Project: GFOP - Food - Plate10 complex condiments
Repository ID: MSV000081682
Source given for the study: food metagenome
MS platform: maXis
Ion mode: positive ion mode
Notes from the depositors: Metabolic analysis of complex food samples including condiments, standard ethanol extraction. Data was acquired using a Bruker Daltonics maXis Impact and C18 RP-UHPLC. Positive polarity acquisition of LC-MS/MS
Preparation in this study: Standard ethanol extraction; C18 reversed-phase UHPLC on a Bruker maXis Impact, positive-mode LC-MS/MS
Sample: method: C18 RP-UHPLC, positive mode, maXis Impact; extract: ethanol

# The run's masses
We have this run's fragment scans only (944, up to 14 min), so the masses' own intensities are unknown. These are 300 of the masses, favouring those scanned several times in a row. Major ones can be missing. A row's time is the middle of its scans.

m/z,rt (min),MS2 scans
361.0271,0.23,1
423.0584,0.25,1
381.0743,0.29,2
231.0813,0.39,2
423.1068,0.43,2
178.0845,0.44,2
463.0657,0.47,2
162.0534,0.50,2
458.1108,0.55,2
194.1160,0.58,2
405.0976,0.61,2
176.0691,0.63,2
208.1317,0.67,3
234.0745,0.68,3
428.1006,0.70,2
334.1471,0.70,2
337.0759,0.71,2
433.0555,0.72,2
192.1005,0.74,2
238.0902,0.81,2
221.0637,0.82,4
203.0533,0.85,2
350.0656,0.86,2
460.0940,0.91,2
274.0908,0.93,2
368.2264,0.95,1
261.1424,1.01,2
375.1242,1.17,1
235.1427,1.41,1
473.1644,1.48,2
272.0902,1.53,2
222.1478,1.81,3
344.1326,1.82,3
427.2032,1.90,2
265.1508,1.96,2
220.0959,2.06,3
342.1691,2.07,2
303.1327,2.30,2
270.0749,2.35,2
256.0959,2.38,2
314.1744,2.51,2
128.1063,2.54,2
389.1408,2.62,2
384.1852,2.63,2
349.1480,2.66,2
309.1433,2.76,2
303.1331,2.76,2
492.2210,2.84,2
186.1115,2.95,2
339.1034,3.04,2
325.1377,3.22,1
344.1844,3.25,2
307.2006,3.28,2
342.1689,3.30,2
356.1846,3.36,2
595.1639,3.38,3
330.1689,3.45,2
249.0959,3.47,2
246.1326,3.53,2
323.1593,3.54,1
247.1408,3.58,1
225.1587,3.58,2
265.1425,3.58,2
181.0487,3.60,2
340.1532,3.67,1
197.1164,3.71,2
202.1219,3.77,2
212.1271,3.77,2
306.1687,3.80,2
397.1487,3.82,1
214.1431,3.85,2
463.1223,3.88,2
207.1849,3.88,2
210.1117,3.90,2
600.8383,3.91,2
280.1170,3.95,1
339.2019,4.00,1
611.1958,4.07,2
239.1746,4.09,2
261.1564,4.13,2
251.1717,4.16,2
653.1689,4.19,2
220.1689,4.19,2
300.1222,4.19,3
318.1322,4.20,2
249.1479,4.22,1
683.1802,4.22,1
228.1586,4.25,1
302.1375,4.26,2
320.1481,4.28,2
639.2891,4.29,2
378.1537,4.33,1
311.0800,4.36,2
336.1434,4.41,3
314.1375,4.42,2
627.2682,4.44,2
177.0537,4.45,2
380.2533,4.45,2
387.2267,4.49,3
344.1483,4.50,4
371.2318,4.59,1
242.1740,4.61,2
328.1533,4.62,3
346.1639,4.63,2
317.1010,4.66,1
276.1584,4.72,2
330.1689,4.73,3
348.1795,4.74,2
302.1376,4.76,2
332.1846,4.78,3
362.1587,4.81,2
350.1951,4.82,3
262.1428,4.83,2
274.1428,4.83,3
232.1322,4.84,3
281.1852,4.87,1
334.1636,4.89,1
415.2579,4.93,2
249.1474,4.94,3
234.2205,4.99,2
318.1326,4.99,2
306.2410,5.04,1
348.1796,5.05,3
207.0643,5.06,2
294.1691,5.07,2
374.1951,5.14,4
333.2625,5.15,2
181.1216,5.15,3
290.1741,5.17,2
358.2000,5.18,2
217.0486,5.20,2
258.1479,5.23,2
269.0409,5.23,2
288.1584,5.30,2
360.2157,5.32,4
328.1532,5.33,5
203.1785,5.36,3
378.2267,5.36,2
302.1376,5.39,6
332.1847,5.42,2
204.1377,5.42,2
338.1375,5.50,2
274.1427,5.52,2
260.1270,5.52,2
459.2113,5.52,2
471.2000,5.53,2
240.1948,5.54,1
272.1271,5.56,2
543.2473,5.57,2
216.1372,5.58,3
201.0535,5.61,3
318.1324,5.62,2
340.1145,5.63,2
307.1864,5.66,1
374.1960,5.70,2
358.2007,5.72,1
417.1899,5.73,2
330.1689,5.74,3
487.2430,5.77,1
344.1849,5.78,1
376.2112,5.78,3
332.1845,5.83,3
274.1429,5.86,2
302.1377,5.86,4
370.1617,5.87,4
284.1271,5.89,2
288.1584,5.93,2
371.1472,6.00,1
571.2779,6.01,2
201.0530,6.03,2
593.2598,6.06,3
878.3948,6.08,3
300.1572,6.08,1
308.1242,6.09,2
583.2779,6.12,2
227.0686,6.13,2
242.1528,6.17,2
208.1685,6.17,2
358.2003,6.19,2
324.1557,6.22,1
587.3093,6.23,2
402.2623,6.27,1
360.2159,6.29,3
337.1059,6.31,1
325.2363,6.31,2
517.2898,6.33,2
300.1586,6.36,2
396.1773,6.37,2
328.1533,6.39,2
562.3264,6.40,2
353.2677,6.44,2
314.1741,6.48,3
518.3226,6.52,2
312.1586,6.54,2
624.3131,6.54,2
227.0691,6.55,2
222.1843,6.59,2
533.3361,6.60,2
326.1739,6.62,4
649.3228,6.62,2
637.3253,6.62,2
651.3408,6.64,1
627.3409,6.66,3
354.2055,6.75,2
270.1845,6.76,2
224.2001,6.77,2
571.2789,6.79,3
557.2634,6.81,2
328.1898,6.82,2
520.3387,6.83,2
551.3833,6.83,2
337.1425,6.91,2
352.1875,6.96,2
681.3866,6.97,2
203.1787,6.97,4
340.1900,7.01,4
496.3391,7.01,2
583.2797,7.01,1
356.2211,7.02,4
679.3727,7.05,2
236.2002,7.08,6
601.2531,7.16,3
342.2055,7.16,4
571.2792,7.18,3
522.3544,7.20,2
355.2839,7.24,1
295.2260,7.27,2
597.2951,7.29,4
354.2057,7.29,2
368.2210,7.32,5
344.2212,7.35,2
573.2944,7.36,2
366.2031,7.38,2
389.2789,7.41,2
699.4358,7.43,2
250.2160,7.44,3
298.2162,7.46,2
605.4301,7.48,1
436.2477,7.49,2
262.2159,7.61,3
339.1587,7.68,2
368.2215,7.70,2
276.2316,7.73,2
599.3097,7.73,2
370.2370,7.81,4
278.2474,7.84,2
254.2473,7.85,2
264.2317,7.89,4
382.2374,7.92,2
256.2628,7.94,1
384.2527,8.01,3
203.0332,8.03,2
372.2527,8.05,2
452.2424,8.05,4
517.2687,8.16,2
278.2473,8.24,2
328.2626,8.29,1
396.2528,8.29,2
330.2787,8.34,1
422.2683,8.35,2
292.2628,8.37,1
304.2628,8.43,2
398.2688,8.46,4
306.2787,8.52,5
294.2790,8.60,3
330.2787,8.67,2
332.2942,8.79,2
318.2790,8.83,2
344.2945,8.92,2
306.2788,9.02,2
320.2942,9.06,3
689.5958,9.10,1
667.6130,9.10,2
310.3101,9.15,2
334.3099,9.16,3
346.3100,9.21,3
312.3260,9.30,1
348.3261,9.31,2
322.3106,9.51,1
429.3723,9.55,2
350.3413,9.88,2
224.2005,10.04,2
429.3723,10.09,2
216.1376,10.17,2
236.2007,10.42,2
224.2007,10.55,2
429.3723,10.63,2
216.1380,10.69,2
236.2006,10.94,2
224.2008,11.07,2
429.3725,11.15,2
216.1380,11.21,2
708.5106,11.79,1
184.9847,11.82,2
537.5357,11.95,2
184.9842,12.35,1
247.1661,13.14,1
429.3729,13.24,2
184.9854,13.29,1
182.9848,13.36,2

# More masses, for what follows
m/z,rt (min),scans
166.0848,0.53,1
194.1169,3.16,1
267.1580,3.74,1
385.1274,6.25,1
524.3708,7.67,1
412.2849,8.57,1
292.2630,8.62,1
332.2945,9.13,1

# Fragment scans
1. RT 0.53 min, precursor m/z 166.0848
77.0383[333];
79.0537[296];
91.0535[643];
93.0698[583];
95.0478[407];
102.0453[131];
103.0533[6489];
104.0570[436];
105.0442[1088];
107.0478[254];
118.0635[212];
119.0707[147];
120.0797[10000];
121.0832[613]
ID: Phenylalanine, C9H11NO2, [M+H]+, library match (level 2). SMILES NC(Cc1ccccc1)C(=O)O. Belongs to Organic acids and derivatives / Carboxylic acids and derivatives.

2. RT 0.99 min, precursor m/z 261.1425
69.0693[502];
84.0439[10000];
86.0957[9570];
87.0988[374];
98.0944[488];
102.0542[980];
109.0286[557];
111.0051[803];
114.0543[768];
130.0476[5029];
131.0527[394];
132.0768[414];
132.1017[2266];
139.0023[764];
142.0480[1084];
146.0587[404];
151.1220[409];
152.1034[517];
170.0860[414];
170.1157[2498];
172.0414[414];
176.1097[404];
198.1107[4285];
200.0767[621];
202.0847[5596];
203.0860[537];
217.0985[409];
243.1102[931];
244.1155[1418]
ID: Losses from the precursor: NH3 to 244.1155. Peaks explained: 198.1107 C10H16NO3+, 132.1017 C6H14NO2+, 86.0957 C5H12N+, 84.0439 C4H6NO+. Likely gamma-Glutamylleucine, CC(C)CC(NC(=O)CCC(N)C(=O)O)C(=O)O or a close isomer (C11H20N2O5, [M+H]+). Likely class: Carboxylic acids and derivatives.
Ranked candidates for C11H20N2O5 [M+H]+: gamma-Glutamylleucine, CC(C)CC(NC(=O)CCC(N)C(=O)O)C(=O)O, p=0.46 | gamma-Glu-Ile, CCC(C)C(NC(=O)CCC(N)C(=O)O)C(=O)O, p=0.05 | CC(C)CC(NC(CCC(N)=O)C(=O)O)C(=O)O, p=0.04 | Glu-Leu, CC(C)CC(NC(=O)C(N)CCC(=O)O)C(=O)O, p=0.03 | other, p=0.42

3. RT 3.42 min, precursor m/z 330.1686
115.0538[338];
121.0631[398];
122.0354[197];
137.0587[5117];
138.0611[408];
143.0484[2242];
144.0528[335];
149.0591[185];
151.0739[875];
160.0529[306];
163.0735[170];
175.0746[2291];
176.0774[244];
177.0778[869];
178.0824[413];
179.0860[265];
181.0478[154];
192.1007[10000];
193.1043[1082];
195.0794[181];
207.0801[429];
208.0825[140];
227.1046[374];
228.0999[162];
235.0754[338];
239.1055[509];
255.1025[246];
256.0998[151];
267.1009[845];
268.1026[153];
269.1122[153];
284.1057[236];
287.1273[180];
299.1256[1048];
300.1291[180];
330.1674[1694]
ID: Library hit: Reticuline; C19H23NO4; [M+H]+; COc1ccc(CC2c3cc(O)c(OC)cc3CCN2C)cc1O. Compound class: Isoquinolines and derivatives.

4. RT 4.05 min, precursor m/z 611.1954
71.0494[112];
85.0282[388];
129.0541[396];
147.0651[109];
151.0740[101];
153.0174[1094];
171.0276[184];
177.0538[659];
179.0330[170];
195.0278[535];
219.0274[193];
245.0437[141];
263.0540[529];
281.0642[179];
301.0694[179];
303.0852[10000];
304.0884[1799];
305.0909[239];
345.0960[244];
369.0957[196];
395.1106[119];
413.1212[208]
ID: Fragments: 303.0852 C16H15O6+, 153.0174 C7H5O4+. Tentatively Hesperidin, COc1ccc(C2CC(=O)c3c(O)cc(OC4OC(COC5OC(C)C(O)C(O)C5O)C(O)C(O)C4O)cc3O2)cc1O or a related isomer (C28H34O15, [M+H]+). Likely class: Flavonoids.

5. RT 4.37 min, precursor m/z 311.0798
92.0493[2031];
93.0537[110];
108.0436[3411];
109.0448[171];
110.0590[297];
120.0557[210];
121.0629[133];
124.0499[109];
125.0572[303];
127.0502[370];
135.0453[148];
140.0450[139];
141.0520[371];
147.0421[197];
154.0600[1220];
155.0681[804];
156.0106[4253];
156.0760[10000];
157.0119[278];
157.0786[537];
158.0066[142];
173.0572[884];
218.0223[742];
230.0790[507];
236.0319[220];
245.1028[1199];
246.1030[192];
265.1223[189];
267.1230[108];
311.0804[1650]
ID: [M+H]+ of C12H14N4O4S, probably Sulfadimethoxine, COc1cc(NS(=O)(=O)c2ccc(N)cc2)nc(OC)n1. Likely class: Benzene and substituted derivatives.
Ranked candidates for C12H14N4O4S [M+H]+: Sulfadimethoxine, COc1cc(NS(=O)(=O)c2ccc(N)cc2)nc(OC)n1, p=0.79 | sulphamoprine, COc1cc(OC)nc(NS(=O)(=O)c2ccc(N)cc2)n1, p=0.09 | Sulfadoxine, COc1ncnc(NS(=O)(=O)c2ccc(N)cc2)c1OC, p=0.05 | other, p=0.07

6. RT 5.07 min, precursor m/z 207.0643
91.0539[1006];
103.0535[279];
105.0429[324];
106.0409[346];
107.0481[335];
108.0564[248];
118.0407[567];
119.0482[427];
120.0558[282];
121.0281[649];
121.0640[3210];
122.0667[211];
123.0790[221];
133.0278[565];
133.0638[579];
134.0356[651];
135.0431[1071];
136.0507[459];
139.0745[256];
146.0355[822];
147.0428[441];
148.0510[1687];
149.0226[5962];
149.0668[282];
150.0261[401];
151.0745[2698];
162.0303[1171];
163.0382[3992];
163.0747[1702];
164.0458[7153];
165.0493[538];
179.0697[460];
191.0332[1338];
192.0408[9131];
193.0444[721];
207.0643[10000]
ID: Assigned ions: 191.0332 C10H7O4+, 163.0747 C10H11O2+, 163.0382 C9H7O3+, 151.0745 C9H11O2+, 149.0226 C8H5O3+, 121.0640 C8H9O+. Citropten, C11H10O4, [M+H]+, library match (level 2). SMILES COc1cc(OC)c2ccc(=O)oc2c1. Compound class: Phenylpropanoids and polyketides / Coumarins and derivatives.

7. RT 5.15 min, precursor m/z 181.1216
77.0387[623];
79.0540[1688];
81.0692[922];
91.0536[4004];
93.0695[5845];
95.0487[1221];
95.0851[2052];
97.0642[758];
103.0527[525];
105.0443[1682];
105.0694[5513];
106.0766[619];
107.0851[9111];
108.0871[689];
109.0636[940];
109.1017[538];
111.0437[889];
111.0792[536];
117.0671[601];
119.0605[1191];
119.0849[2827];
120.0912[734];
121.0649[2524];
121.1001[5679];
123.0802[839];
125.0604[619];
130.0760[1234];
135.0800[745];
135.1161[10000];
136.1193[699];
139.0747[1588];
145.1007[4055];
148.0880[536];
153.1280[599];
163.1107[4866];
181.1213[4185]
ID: Losses: CH2O2 (formic acid (or H2O + CO)) to 135.1161, C3H6O2 (methyl acetate or propionic acid) to 107.0851, C4H8O2 (C4H8O2) to 93.0695. Level 3: C11H16O2 | [M+H]+ | Dihydroactinidiolide or isomer | CC1(C)CCCC2(C)OC(=O)C=C12. (Organoheterocyclic compounds / Benzofurans)

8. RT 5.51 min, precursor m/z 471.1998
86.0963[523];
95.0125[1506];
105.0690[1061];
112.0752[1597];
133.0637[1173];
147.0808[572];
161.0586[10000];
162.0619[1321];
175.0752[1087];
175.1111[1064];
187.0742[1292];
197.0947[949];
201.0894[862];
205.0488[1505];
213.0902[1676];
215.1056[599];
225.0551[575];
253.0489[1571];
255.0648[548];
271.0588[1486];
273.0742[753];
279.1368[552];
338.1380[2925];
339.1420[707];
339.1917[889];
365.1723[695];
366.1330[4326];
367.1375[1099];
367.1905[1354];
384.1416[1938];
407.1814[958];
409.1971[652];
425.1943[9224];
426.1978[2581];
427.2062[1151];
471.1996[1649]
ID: Losses from the precursor: CH2O2 to 425.1943. [M+H]+ of C26H30O8, probably Limonin, CC1(C)OC2CC(=O)OCC23C1CC(=O)C1(C)C3CCC2(C)C(c3ccoc3)OC(=O)C3OC321.
Ranked candidates for C26H30O8 [M+H]+: Limonin, CC1(C)OC2CC(=O)OCC23C1CC(=O)C1(C)C3CCC2(C)C(c3ccoc3)OC(=O)C3OC321, p=0.83 | other, p=0.17

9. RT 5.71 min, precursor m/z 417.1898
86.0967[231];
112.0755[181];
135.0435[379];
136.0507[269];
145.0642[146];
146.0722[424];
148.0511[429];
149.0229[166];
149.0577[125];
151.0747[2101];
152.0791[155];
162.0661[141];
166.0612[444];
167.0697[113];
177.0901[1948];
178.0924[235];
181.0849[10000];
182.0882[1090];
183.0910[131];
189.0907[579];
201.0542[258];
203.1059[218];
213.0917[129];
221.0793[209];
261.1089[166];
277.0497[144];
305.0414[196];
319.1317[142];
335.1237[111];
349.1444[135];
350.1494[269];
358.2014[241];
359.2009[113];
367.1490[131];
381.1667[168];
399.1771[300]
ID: Tentatively COc1ccc(CC2COC(=O)C2Cc2cc(OC)c(OC)c(OC)c2)cc1OC (C23H28O7, [M+H]+). Likely class: Furanoid lignans.
Ranked candidates for C23H28O7 [M+H]+: COc1ccc(CC2COC(=O)C2Cc2cc(OC)c(OC)c(OC)c2)cc1OC, p=0.52 | other, p=0.48

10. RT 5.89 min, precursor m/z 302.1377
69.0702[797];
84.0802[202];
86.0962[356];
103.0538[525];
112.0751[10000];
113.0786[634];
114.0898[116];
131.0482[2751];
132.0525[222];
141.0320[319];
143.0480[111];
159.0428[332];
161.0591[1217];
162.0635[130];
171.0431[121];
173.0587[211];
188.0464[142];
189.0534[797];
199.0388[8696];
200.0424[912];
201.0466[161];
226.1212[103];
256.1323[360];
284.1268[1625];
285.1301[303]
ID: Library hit: O=C(C1OC1C=Cc1ccc2c(c1)OCO2)N1CCCCC1; C17H19NO4; [M+H]+. (Organoheterocyclic compounds > Benzodioxoles)

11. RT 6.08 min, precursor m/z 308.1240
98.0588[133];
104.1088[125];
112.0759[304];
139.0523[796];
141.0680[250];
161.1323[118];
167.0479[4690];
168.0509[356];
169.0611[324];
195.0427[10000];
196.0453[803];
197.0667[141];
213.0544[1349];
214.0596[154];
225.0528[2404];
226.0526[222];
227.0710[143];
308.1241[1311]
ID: [M+Na]+ of C17H19NO3, probably Piperine, O=C(C=CC=Cc1ccc2c(c1)OCO2)N1CCCCC1. Likely class: Benzodioxoles. This ion alone may not settle the call.

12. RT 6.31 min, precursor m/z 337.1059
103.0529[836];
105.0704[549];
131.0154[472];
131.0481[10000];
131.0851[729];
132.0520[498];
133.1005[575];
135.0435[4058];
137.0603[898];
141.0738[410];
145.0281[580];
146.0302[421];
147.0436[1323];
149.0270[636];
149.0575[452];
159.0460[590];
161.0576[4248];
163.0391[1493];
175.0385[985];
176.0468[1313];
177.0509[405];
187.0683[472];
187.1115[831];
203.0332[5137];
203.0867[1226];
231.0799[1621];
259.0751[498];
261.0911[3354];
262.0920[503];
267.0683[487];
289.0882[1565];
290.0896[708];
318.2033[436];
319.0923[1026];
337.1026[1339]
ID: Fragments: 203.0332 C11H7O4+, 131.0481 C9H7O+. Tentatively Hinokinin, O=C1OCC(Cc2ccc3c(c2)OCO3)C1Cc1ccc2c(c1)OCO2 (C20H18O6, [M+H-H2O]+). Likely class: Furanoid lignans.
Ranked candidates for C20H18O6 [M+H-H2O]+: Hinokinin, O=C1OCC(Cc2ccc3c(c2)OCO3)C1Cc1ccc2c(c1)OCO2, p=0.60 | other, p=0.40

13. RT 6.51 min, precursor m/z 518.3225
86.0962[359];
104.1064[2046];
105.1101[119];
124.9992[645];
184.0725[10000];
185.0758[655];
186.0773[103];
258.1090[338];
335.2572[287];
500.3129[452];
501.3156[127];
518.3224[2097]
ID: Lipid: LPC 18:3 (C26H48NO7P, [M+H]+).

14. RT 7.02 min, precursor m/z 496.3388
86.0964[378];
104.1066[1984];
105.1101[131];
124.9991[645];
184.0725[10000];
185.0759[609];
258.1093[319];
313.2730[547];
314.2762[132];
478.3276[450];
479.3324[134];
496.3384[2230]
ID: Assigned ions: 313.2730 C19H37O3+, 184.0725 C5H15NO4P+, 124.9991 C2H6O4P+, 104.1066 C5H14NO+. LPC 16:0, C24H50NO7P, [M+H]+; lysophosphatidylcholine by its class-specific fragments.

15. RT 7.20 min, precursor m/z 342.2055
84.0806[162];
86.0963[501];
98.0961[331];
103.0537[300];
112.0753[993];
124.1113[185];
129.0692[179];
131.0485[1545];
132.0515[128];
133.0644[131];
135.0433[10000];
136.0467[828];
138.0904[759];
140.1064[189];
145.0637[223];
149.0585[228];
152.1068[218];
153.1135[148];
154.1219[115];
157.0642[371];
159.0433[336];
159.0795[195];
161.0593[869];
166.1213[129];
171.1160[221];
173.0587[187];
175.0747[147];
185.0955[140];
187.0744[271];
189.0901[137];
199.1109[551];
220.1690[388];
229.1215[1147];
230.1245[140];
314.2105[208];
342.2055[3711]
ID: Fragment formulas: 229.1215 C15H17O2+, 131.0485 C9H7O+. Level 2: Pipernonaline | C21H27NO3 | [M+H]+ | O=C(C=CCCCCC=Cc1ccc2c(c1)OCO2)N1CCCCC1. Compound class: Organoheterocyclic compounds > Benzodioxoles.

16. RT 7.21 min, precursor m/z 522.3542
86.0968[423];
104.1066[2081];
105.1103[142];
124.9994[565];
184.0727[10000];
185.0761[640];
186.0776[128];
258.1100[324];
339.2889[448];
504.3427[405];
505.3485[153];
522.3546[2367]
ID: Fragment formulas: 184.0727 C5H15NO4P+, 104.1066 C5H14NO+. LPC 18:1, C26H52NO7P, [M+H]+; lysophosphatidylcholine by its class-specific fragments. Double-bond position and branching are not determined.

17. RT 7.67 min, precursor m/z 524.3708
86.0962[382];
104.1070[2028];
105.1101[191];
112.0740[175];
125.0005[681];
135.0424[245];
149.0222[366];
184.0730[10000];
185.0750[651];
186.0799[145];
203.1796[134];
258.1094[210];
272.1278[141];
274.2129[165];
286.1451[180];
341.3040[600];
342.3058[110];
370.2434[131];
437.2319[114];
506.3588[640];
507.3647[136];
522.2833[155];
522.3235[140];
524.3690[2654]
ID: [M+H]+ of LPC 18:0, C26H54NO7P (rule-based lipid annotation).

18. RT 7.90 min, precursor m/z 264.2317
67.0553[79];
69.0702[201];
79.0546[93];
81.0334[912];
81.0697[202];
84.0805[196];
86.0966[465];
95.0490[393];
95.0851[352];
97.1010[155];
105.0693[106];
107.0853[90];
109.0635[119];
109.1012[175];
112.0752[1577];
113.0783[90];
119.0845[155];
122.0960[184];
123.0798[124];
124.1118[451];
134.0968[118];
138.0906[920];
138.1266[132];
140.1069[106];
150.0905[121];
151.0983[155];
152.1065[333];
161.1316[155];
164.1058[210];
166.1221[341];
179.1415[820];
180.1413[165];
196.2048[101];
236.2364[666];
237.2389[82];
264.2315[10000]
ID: Losses from the precursor: CO to 236.2364. Fragment formulas: 179.1415 C12H19O+, 138.0906 C8H12NO+, 112.0752 C6H10NO+, 81.0334 C5H5O+. Tentatively the lipid FA 12:2 amide of piperidine (C17H29NO, [M+H]+).

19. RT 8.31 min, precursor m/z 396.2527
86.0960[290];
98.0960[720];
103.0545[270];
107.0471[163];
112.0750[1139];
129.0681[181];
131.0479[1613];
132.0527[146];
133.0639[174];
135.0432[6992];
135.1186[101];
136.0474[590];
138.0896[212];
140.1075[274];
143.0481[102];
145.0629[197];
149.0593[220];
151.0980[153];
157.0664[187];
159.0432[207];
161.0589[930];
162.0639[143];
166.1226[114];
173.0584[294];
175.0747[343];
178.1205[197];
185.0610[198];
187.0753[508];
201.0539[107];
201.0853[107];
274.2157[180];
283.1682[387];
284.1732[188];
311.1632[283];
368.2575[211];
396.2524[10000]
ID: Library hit: Piperchabamide c; C25H33NO3; [M+H]+; O=C(C=CC=CCCCCCCC=Cc1ccc2c(c1)OCO2)N1CCCCC1. Chain isomers are possible. Class: Organoheterocyclic compounds > Benzodioxoles.

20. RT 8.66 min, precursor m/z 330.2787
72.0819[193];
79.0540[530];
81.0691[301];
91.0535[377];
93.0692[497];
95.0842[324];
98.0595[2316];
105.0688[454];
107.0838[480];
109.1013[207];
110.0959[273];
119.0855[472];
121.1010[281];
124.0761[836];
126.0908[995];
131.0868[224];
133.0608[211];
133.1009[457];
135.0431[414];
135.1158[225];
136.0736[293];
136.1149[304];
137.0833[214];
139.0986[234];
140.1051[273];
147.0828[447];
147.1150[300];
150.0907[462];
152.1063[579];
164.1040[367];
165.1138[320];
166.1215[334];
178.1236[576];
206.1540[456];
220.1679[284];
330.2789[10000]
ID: Fragments: 152.1063 C9H14NO+, 126.0908 C7H12NO+, 124.0761 C7H10NO+, 98.0595 C5H8NO+. Tentatively the lipid FA 18:4 amide of pyrrolidine (C22H35NO, [M+H]+).

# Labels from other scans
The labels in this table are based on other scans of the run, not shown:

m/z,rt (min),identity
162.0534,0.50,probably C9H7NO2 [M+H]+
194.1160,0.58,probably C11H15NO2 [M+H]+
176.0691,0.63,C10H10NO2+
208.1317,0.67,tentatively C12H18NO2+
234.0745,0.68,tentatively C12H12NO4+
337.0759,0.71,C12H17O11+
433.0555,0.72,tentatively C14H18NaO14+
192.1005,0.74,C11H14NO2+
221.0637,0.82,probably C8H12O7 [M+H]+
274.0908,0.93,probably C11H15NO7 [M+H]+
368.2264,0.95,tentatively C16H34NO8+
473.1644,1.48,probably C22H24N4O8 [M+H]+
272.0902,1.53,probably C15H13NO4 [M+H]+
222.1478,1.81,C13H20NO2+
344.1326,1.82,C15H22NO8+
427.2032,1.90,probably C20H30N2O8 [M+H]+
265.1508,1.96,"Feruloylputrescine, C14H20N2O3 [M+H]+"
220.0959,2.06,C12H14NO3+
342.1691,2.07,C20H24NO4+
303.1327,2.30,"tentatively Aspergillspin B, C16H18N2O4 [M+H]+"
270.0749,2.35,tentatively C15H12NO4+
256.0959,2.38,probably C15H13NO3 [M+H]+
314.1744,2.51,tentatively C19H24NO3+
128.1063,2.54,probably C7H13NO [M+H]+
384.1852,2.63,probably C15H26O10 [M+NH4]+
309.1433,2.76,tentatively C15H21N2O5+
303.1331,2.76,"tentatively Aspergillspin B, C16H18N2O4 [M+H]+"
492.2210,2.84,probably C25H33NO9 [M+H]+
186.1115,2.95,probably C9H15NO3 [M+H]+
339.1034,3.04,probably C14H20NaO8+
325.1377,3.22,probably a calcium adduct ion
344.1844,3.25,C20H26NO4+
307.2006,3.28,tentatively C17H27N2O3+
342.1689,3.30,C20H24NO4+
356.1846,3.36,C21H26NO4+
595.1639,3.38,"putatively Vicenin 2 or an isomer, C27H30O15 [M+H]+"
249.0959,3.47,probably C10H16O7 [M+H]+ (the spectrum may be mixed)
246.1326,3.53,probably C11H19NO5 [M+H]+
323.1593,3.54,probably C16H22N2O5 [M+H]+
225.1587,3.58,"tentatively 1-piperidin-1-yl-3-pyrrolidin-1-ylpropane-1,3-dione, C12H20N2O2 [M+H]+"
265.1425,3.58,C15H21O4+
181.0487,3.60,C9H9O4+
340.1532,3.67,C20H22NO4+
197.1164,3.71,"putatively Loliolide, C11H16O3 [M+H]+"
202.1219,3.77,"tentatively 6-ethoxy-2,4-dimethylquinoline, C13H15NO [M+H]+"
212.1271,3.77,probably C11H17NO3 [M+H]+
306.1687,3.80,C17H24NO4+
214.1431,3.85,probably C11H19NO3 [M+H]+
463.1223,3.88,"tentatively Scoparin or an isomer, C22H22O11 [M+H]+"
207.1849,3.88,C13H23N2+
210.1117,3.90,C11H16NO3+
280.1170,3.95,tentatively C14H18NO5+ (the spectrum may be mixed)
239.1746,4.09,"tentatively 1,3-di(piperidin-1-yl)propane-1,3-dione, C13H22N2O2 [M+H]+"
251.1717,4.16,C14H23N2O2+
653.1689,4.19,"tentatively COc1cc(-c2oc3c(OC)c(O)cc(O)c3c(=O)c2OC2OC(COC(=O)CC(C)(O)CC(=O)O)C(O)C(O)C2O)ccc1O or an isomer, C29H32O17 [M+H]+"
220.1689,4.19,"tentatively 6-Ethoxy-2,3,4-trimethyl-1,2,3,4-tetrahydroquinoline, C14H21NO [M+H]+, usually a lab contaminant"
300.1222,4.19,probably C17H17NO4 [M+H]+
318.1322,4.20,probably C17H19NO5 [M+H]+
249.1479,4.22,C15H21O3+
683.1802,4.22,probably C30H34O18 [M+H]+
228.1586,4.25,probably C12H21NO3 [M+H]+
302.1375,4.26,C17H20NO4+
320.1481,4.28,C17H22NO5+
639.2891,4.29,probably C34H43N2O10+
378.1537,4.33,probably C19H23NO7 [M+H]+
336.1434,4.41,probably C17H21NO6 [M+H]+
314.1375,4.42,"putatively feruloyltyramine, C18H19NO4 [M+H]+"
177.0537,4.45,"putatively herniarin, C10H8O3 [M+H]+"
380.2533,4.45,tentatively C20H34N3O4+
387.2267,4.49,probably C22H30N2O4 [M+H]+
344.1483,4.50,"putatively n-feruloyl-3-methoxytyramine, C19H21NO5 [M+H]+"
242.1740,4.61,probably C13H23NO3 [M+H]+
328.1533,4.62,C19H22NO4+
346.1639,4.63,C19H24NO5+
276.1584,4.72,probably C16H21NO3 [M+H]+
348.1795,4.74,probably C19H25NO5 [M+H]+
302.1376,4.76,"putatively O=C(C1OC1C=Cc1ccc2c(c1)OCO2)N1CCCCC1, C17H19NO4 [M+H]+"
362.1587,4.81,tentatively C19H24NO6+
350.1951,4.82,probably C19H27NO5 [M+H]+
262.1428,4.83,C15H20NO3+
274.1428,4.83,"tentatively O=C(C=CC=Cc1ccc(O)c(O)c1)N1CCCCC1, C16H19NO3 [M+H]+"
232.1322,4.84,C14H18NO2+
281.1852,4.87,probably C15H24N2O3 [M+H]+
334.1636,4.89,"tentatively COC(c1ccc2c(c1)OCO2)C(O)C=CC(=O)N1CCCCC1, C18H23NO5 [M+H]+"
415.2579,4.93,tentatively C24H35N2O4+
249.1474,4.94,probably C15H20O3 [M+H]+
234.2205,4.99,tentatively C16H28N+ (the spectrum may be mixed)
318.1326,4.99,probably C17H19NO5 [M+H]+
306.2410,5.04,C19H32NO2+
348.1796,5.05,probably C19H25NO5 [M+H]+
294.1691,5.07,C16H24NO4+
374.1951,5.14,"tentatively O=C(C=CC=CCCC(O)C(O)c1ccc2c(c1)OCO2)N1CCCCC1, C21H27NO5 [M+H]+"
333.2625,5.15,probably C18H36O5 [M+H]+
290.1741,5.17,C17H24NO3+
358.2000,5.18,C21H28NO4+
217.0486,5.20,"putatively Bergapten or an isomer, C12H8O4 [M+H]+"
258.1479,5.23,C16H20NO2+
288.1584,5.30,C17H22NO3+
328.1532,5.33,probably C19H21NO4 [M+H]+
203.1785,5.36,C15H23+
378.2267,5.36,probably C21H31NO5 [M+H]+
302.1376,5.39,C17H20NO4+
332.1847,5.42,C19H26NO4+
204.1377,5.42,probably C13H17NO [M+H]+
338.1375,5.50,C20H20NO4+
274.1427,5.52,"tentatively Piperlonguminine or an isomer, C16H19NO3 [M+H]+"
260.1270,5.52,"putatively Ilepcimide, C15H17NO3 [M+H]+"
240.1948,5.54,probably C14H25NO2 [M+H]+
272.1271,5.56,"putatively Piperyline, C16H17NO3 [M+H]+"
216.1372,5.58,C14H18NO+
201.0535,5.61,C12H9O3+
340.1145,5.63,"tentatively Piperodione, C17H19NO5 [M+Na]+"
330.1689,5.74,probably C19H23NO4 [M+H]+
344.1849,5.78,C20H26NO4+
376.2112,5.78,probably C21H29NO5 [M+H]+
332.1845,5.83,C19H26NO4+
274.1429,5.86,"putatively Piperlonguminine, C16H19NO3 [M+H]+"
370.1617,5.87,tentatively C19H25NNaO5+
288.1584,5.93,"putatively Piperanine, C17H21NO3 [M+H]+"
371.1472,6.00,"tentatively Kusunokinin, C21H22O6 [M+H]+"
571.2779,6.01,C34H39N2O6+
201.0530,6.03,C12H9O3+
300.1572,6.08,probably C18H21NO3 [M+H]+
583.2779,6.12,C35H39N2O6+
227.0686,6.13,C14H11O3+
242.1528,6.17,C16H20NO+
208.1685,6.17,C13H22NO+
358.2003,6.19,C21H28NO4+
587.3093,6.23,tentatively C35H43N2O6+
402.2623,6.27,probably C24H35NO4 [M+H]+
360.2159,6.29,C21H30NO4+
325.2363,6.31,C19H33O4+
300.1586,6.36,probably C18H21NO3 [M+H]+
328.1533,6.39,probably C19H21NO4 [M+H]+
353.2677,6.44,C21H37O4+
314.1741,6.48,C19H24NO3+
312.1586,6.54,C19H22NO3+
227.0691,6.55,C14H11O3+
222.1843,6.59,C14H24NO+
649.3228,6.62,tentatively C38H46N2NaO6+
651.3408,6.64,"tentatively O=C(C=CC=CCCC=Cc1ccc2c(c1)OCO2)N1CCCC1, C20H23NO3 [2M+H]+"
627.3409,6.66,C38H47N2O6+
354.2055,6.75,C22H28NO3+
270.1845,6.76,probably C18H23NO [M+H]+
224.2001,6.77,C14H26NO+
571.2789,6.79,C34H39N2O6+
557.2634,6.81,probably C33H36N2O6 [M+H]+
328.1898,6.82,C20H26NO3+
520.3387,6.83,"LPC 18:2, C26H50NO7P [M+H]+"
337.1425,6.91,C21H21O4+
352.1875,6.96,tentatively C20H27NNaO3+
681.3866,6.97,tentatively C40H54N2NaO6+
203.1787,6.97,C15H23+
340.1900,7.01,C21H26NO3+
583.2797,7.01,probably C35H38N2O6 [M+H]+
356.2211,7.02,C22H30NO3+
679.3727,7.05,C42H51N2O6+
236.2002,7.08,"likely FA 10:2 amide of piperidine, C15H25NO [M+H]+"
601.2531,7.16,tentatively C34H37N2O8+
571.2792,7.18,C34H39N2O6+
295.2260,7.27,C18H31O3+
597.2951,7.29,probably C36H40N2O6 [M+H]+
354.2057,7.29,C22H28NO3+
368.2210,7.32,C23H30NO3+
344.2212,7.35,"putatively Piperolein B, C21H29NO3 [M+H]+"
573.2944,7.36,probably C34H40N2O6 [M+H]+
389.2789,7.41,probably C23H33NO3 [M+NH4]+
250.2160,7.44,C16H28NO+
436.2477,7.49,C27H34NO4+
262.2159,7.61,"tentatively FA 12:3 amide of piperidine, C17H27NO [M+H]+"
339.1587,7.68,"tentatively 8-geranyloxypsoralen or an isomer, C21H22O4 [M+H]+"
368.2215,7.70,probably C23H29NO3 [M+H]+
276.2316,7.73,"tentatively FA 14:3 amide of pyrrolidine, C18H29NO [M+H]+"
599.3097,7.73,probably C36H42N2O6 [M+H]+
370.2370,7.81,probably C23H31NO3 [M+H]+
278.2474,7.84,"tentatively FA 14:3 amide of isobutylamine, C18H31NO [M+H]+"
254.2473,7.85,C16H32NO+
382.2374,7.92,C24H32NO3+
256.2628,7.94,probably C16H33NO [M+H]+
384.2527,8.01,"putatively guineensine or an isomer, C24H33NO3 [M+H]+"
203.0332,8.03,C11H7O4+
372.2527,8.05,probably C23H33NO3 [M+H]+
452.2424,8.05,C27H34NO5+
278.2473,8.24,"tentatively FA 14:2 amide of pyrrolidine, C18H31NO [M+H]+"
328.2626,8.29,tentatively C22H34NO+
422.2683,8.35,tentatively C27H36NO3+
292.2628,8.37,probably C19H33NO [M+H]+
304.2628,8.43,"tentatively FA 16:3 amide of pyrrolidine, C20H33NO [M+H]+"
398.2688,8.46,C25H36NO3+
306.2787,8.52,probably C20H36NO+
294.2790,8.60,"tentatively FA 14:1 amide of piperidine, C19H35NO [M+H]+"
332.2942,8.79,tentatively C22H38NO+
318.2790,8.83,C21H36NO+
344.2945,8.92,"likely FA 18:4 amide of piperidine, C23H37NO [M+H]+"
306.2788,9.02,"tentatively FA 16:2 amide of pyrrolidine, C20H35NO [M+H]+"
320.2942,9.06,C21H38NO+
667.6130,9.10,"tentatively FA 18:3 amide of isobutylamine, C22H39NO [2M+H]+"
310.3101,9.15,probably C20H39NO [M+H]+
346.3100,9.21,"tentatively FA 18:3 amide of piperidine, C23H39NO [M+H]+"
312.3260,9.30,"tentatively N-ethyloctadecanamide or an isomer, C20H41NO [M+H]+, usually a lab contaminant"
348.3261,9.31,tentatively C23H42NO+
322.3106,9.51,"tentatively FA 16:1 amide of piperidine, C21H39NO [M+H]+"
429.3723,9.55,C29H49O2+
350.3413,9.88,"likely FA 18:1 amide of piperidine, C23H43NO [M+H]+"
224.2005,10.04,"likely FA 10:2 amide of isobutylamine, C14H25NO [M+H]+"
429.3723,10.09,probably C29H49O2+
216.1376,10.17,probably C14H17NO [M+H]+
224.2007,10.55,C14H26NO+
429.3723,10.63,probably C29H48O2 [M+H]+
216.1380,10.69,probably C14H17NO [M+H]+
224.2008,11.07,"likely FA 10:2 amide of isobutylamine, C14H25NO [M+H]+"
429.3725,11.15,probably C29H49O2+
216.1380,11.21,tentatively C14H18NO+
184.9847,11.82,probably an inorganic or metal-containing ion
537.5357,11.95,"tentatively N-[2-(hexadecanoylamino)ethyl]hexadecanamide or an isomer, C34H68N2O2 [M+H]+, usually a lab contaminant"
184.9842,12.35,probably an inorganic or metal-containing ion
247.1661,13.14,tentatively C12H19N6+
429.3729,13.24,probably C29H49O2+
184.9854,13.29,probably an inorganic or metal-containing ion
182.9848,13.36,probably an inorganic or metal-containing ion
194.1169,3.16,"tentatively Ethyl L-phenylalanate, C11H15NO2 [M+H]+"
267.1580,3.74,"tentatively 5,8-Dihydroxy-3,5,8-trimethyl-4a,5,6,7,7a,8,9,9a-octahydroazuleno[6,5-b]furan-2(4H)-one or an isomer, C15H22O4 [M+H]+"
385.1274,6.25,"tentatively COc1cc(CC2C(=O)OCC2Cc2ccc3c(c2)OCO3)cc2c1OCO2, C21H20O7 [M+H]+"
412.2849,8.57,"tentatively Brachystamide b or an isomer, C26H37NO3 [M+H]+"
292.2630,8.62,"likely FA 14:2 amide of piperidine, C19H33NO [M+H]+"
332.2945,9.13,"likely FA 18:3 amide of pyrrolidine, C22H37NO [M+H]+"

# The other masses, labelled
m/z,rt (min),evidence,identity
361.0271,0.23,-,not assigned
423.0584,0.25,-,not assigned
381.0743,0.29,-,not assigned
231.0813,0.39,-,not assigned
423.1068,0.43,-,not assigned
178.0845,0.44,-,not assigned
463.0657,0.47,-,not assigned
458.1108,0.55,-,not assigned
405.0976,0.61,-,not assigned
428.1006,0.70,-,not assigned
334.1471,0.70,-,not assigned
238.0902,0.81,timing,probably [M+NH4]+ of the molecule that gives 221.0637 (C8H12O7)
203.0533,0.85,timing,probably [M+H-H2O]+ of the molecule that gives 221.0637 (C8H12O7)
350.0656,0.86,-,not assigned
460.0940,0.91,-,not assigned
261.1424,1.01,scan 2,"likely gamma-Glutamylleucine or an isomer, C11H20N2O5 [M+H]+"
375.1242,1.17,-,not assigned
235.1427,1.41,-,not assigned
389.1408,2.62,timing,probably [M+Na]+ of the molecule that gives 384.1852 (C15H26O10)
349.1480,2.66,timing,probably [M+H-H2O]+ of the molecule that gives 384.1852 (C15H26O10)
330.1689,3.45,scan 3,"putatively Reticuline, C19H23NO4 [M+H]+"
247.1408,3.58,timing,probably [M+Na]+ of the molecule that gives 225.1587 (C12H20N2O2)
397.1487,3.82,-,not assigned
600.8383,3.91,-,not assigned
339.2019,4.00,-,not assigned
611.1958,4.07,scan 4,"tentatively Hesperidin or an isomer, C28H34O15 [M+H]+"
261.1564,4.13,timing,"probably [M+Na]+ of the molecule that gives 239.1746 (tentatively 1,3-di(piperidin-1-yl)propane-1,3-dione)"
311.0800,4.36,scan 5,"likely Sulfadimethoxine, C12H14N4O4S [M+H]+, often an added standard"
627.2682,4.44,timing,probably [2M+H]+ of the molecule that gives 314.1375 (putatively feruloyltyramine)
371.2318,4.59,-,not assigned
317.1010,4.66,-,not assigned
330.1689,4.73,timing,probably [M+H-H2O]+ of the molecule that gives 348.1795 (C19H25NO5)
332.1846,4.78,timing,probably [M+H-H2O]+ of the molecule that gives 350.1951 (C19H27NO5)
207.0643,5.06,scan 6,"putatively Citropten, C11H10O4 [M+H]+"
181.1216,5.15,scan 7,"tentatively Dihydroactinidiolide or an isomer, C11H16O2 [M+H]+"
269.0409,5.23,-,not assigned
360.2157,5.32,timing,probably [M+H-H2O]+ of the molecule that gives 378.2267 (C21H31NO5)
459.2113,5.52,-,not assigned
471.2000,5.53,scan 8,"likely Limonin, C26H30O8 [M+H]+"
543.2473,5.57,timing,probably [2M+H]+ of the molecule that gives 272.1271 (putatively Piperyline)
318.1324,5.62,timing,probably [M+H]+ of the molecule that gives 340.1145 (tentatively Piperodione)
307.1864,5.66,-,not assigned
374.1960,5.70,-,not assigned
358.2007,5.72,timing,probably [M+H-H2O]+ of the molecule that gives 376.2112 (C21H29NO5)
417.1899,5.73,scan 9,"tentatively COc1ccc(CC2COC(=O)C2Cc2cc(OC)c(OC)c(OC)c2)cc1OC, C23H28O7 [M+H]+"
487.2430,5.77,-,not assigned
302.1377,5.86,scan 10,"putatively O=C(C1OC1C=Cc1ccc2c(c1)OCO2)N1CCCCC1, C17H19NO4 [M+H]+"
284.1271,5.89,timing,probably [M+H-H2O]+ of the molecule that gives 302.1377 (putatively O=C(C1OC1C=Cc1ccc2c(c1)OCO2)N1CCCCC1)
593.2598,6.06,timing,probably [2M+Na]+ of the molecule that gives 308.1242 (likely Piperine)
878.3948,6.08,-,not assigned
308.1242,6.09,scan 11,"likely Piperine, C17H19NO3 [M+Na]+"
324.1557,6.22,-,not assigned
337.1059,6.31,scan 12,"tentatively Hinokinin, C20H18O6 [M+H-H2O]+"
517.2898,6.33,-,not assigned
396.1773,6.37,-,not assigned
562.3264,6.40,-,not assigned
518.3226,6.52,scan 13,"LPC 18:3, C26H48NO7P [M+H]+"
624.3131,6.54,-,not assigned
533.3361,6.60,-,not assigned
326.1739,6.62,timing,probably [M+H]+ of the molecule that gives 651.3408 (tentatively O=C(C=CC=CCCC=Cc1ccc2c(c1)OCO2)N1CCCC1)
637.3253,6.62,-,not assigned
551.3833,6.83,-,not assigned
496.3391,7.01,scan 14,"LPC 16:0, C24H50NO7P [M+H]+"
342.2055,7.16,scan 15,"putatively Pipernonaline, C21H27NO3 [M+H]+"
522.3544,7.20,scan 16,"LPC 18:1, C26H52NO7P [M+H]+"
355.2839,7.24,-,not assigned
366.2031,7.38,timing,probably [M+Na]+ of the molecule that gives 344.2212 (putatively Piperolein B)
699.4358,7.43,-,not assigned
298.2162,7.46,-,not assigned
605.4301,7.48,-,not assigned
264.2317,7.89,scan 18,"tentatively FA 12:2 amide of piperidine, C17H29NO [M+H]+"
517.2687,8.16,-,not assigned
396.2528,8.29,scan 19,"putatively Piperchabamide c or an isomer, C25H33NO3 [M+H]+"
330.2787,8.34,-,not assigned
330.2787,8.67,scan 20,"tentatively FA 18:4 amide of pyrrolidine, C22H35NO [M+H]+"
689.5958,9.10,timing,probably [2M+Na]+ of the molecule that gives 667.6130 (tentatively FA 18:3 amide of isobutylamine)
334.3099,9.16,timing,probably [M+H]+ of the molecule that gives 667.6130 (tentatively FA 18:3 amide of isobutylamine)
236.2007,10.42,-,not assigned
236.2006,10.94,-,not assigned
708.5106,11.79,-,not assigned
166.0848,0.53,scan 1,"putatively Phenylalanine, C9H11NO2 [M+H]+"
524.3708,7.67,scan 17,"LPC 18:0, C26H54NO7P [M+H]+"

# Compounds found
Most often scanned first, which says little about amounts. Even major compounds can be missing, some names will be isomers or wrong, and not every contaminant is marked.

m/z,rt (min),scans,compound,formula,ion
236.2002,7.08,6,likely FA 10:2 amide of piperidine,C15H25NO,[M+H]+
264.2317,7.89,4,tentatively FA 12:2 amide of piperidine,C17H29NO,[M+H]+
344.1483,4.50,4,putatively n-feruloyl-3-methoxytyramine,C19H21NO5,[M+H]+
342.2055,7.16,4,putatively Pipernonaline,C21H27NO3,[M+H]+
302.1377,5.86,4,putatively O=C(C1OC1C=Cc1ccc2c(c1)OCO2)N1CCCCC1,C17H19NO4,[M+H]+
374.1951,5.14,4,tentatively O=C(C=CC=CCCC(O)C(O)c1ccc2c(c1)OCO2)N1CCCCC1,C21H27NO5,[M+H]+
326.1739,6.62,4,tentatively O=C(C=CC=CCCC=Cc1ccc2c(c1)OCO2)N1CCCC1,C20H23NO3,probably [M+H]+
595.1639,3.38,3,putatively Vicenin 2 or an isomer,C27H30O15,[M+H]+
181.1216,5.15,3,tentatively Dihydroactinidiolide or an isomer,C11H16O2,[M+H]+
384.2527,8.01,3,putatively guineensine or an isomer,C24H33NO3,[M+H]+
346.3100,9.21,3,tentatively FA 18:3 amide of piperidine,C23H39NO,[M+H]+
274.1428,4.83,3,tentatively O=C(C=CC=Cc1ccc(O)c(O)c1)N1CCCCC1,C16H19NO3,[M+H]+
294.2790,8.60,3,tentatively FA 14:1 amide of piperidine,C19H35NO,[M+H]+
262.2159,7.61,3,tentatively FA 12:3 amide of piperidine,C17H27NO,[M+H]+
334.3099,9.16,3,tentatively FA 18:3 amide of isobutylamine,C22H39NO,probably [M+H]+
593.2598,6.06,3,likely Piperine,C17H19NO3,probably [2M+Na]+
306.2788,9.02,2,tentatively FA 16:2 amide of pyrrolidine,C20H35NO,[M+H]+
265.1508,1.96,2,Feruloylputrescine,C14H20N2O3,[M+H]+
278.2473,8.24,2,tentatively FA 14:2 amide of pyrrolidine,C18H31NO,[M+H]+
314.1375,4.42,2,putatively feruloyltyramine,C18H19NO4,[M+H]+
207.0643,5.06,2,putatively Citropten,C11H10O4,[M+H]+
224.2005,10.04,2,likely FA 10:2 amide of isobutylamine,C14H25NO,[M+H]+
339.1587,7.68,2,tentatively 8-geranyloxypsoralen or an isomer,C21H22O4,[M+H]+
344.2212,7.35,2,putatively Piperolein B,C21H29NO3,[M+H]+
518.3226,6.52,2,LPC 18:3,C26H48NO7P,[M+H]+
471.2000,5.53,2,likely Limonin,C26H30O8,[M+H]+
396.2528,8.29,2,putatively Piperchabamide c or an isomer,C25H33NO3,[M+H]+
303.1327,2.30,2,tentatively Aspergillspin B,C16H18N2O4,[M+H]+
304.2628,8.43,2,tentatively FA 16:3 amide of pyrrolidine,C20H33NO,[M+H]+
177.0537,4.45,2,putatively herniarin,C10H8O3,[M+H]+
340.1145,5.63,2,tentatively Piperodione,C17H19NO5,[M+Na]+
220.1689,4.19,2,"tentatively 6-Ethoxy-2,3,4-trimethyl-1,2,3,4-tetrahydroquinoline, usually a lab contaminant",C14H21NO,[M+H]+
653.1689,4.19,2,tentatively COc1cc(-c2oc3c(OC)c(O)cc(O)c3c(=O)c2OC2OC(COC(=O)CC(C)(O)CC(=O)O)C(O)C(O)C2O)ccc1O or an isomer,C29H32O17,[M+H]+
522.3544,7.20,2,LPC 18:1,C26H52NO7P,[M+H]+
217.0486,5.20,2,putatively Bergapten or an isomer,C12H8O4,[M+H]+
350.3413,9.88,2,likely FA 18:1 amide of piperidine,C23H43NO,[M+H]+
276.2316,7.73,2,tentatively FA 14:3 amide of pyrrolidine,C18H29NO,[M+H]+
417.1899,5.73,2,tentatively COc1ccc(CC2COC(=O)C2Cc2cc(OC)c(OC)c(OC)c2)cc1OC,C23H28O7,[M+H]+
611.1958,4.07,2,tentatively Hesperidin or an isomer,C28H34O15,[M+H]+
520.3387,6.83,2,LPC 18:2,C26H50NO7P,[M+H]+
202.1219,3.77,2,"tentatively 6-ethoxy-2,4-dimethylquinoline",C13H15NO,[M+H]+
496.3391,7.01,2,LPC 16:0,C24H50NO7P,[M+H]+
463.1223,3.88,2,tentatively Scoparin or an isomer,C22H22O11,[M+H]+
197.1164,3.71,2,putatively Loliolide,C11H16O3,[M+H]+
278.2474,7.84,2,tentatively FA 14:3 amide of isobutylamine,C18H31NO,[M+H]+
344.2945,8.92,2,likely FA 18:4 amide of piperidine,C23H37NO,[M+H]+
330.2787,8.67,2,tentatively FA 18:4 amide of pyrrolidine,C22H35NO,[M+H]+
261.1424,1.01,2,likely gamma-Glutamylleucine or an isomer,C11H20N2O5,[M+H]+
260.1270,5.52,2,putatively Ilepcimide,C15H17NO3,[M+H]+
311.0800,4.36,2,"likely Sulfadimethoxine, often an added standard",C12H14N4O4S,[M+H]+
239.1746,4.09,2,"tentatively 1,3-di(piperidin-1-yl)propane-1,3-dione",C13H22N2O2,[M+H]+
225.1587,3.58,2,"tentatively 1-piperidin-1-yl-3-pyrrolidin-1-ylpropane-1,3-dione",C12H20N2O2,[M+H]+
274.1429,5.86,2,putatively Piperlonguminine,C16H19NO3,[M+H]+
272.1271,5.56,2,putatively Piperyline,C16H17NO3,[M+H]+
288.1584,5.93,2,putatively Piperanine,C17H21NO3,[M+H]+
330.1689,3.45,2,putatively Reticuline,C19H23NO4,[M+H]+
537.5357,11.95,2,"tentatively N-[2-(hexadecanoylamino)ethyl]hexadecanamide or an isomer, usually a lab contaminant",C34H68N2O2,[M+H]+
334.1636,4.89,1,tentatively COC(c1ccc2c(c1)OCO2)C(O)C=CC(=O)N1CCCCC1,C18H23NO5,[M+H]+
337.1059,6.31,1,tentatively Hinokinin,C20H18O6,[M+H-H2O]+
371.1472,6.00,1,tentatively Kusunokinin,C21H22O6,[M+H]+
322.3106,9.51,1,tentatively FA 16:1 amide of piperidine,C21H39NO,[M+H]+
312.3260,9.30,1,"tentatively N-ethyloctadecanamide or an isomer, usually a lab contaminant",C20H41NO,[M+H]+
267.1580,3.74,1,"tentatively 5,8-Dihydroxy-3,5,8-trimethyl-4a,5,6,7,7a,8,9,9a-octahydroazuleno[6,5-b]furan-2(4H)-one or an isomer",C15H22O4,[M+H]+
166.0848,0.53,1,putatively Phenylalanine,C9H11NO2,[M+H]+
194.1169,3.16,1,tentatively Ethyl L-phenylalanate,C11H15NO2,[M+H]+
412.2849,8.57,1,tentatively Brachystamide b or an isomer,C26H37NO3,[M+H]+
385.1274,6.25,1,tentatively COc1cc(CC2C(=O)OCC2Cc2ccc3c(c2)OCO3)cc2c1OCO2,C21H20O7,[M+H]+
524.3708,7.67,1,LPC 18:0,C26H54NO7P,[M+H]+
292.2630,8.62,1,likely FA 14:2 amide of piperidine,C19H33NO,[M+H]+
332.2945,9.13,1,likely FA 18:3 amide of pyrrolidine,C22H37NO,[M+H]+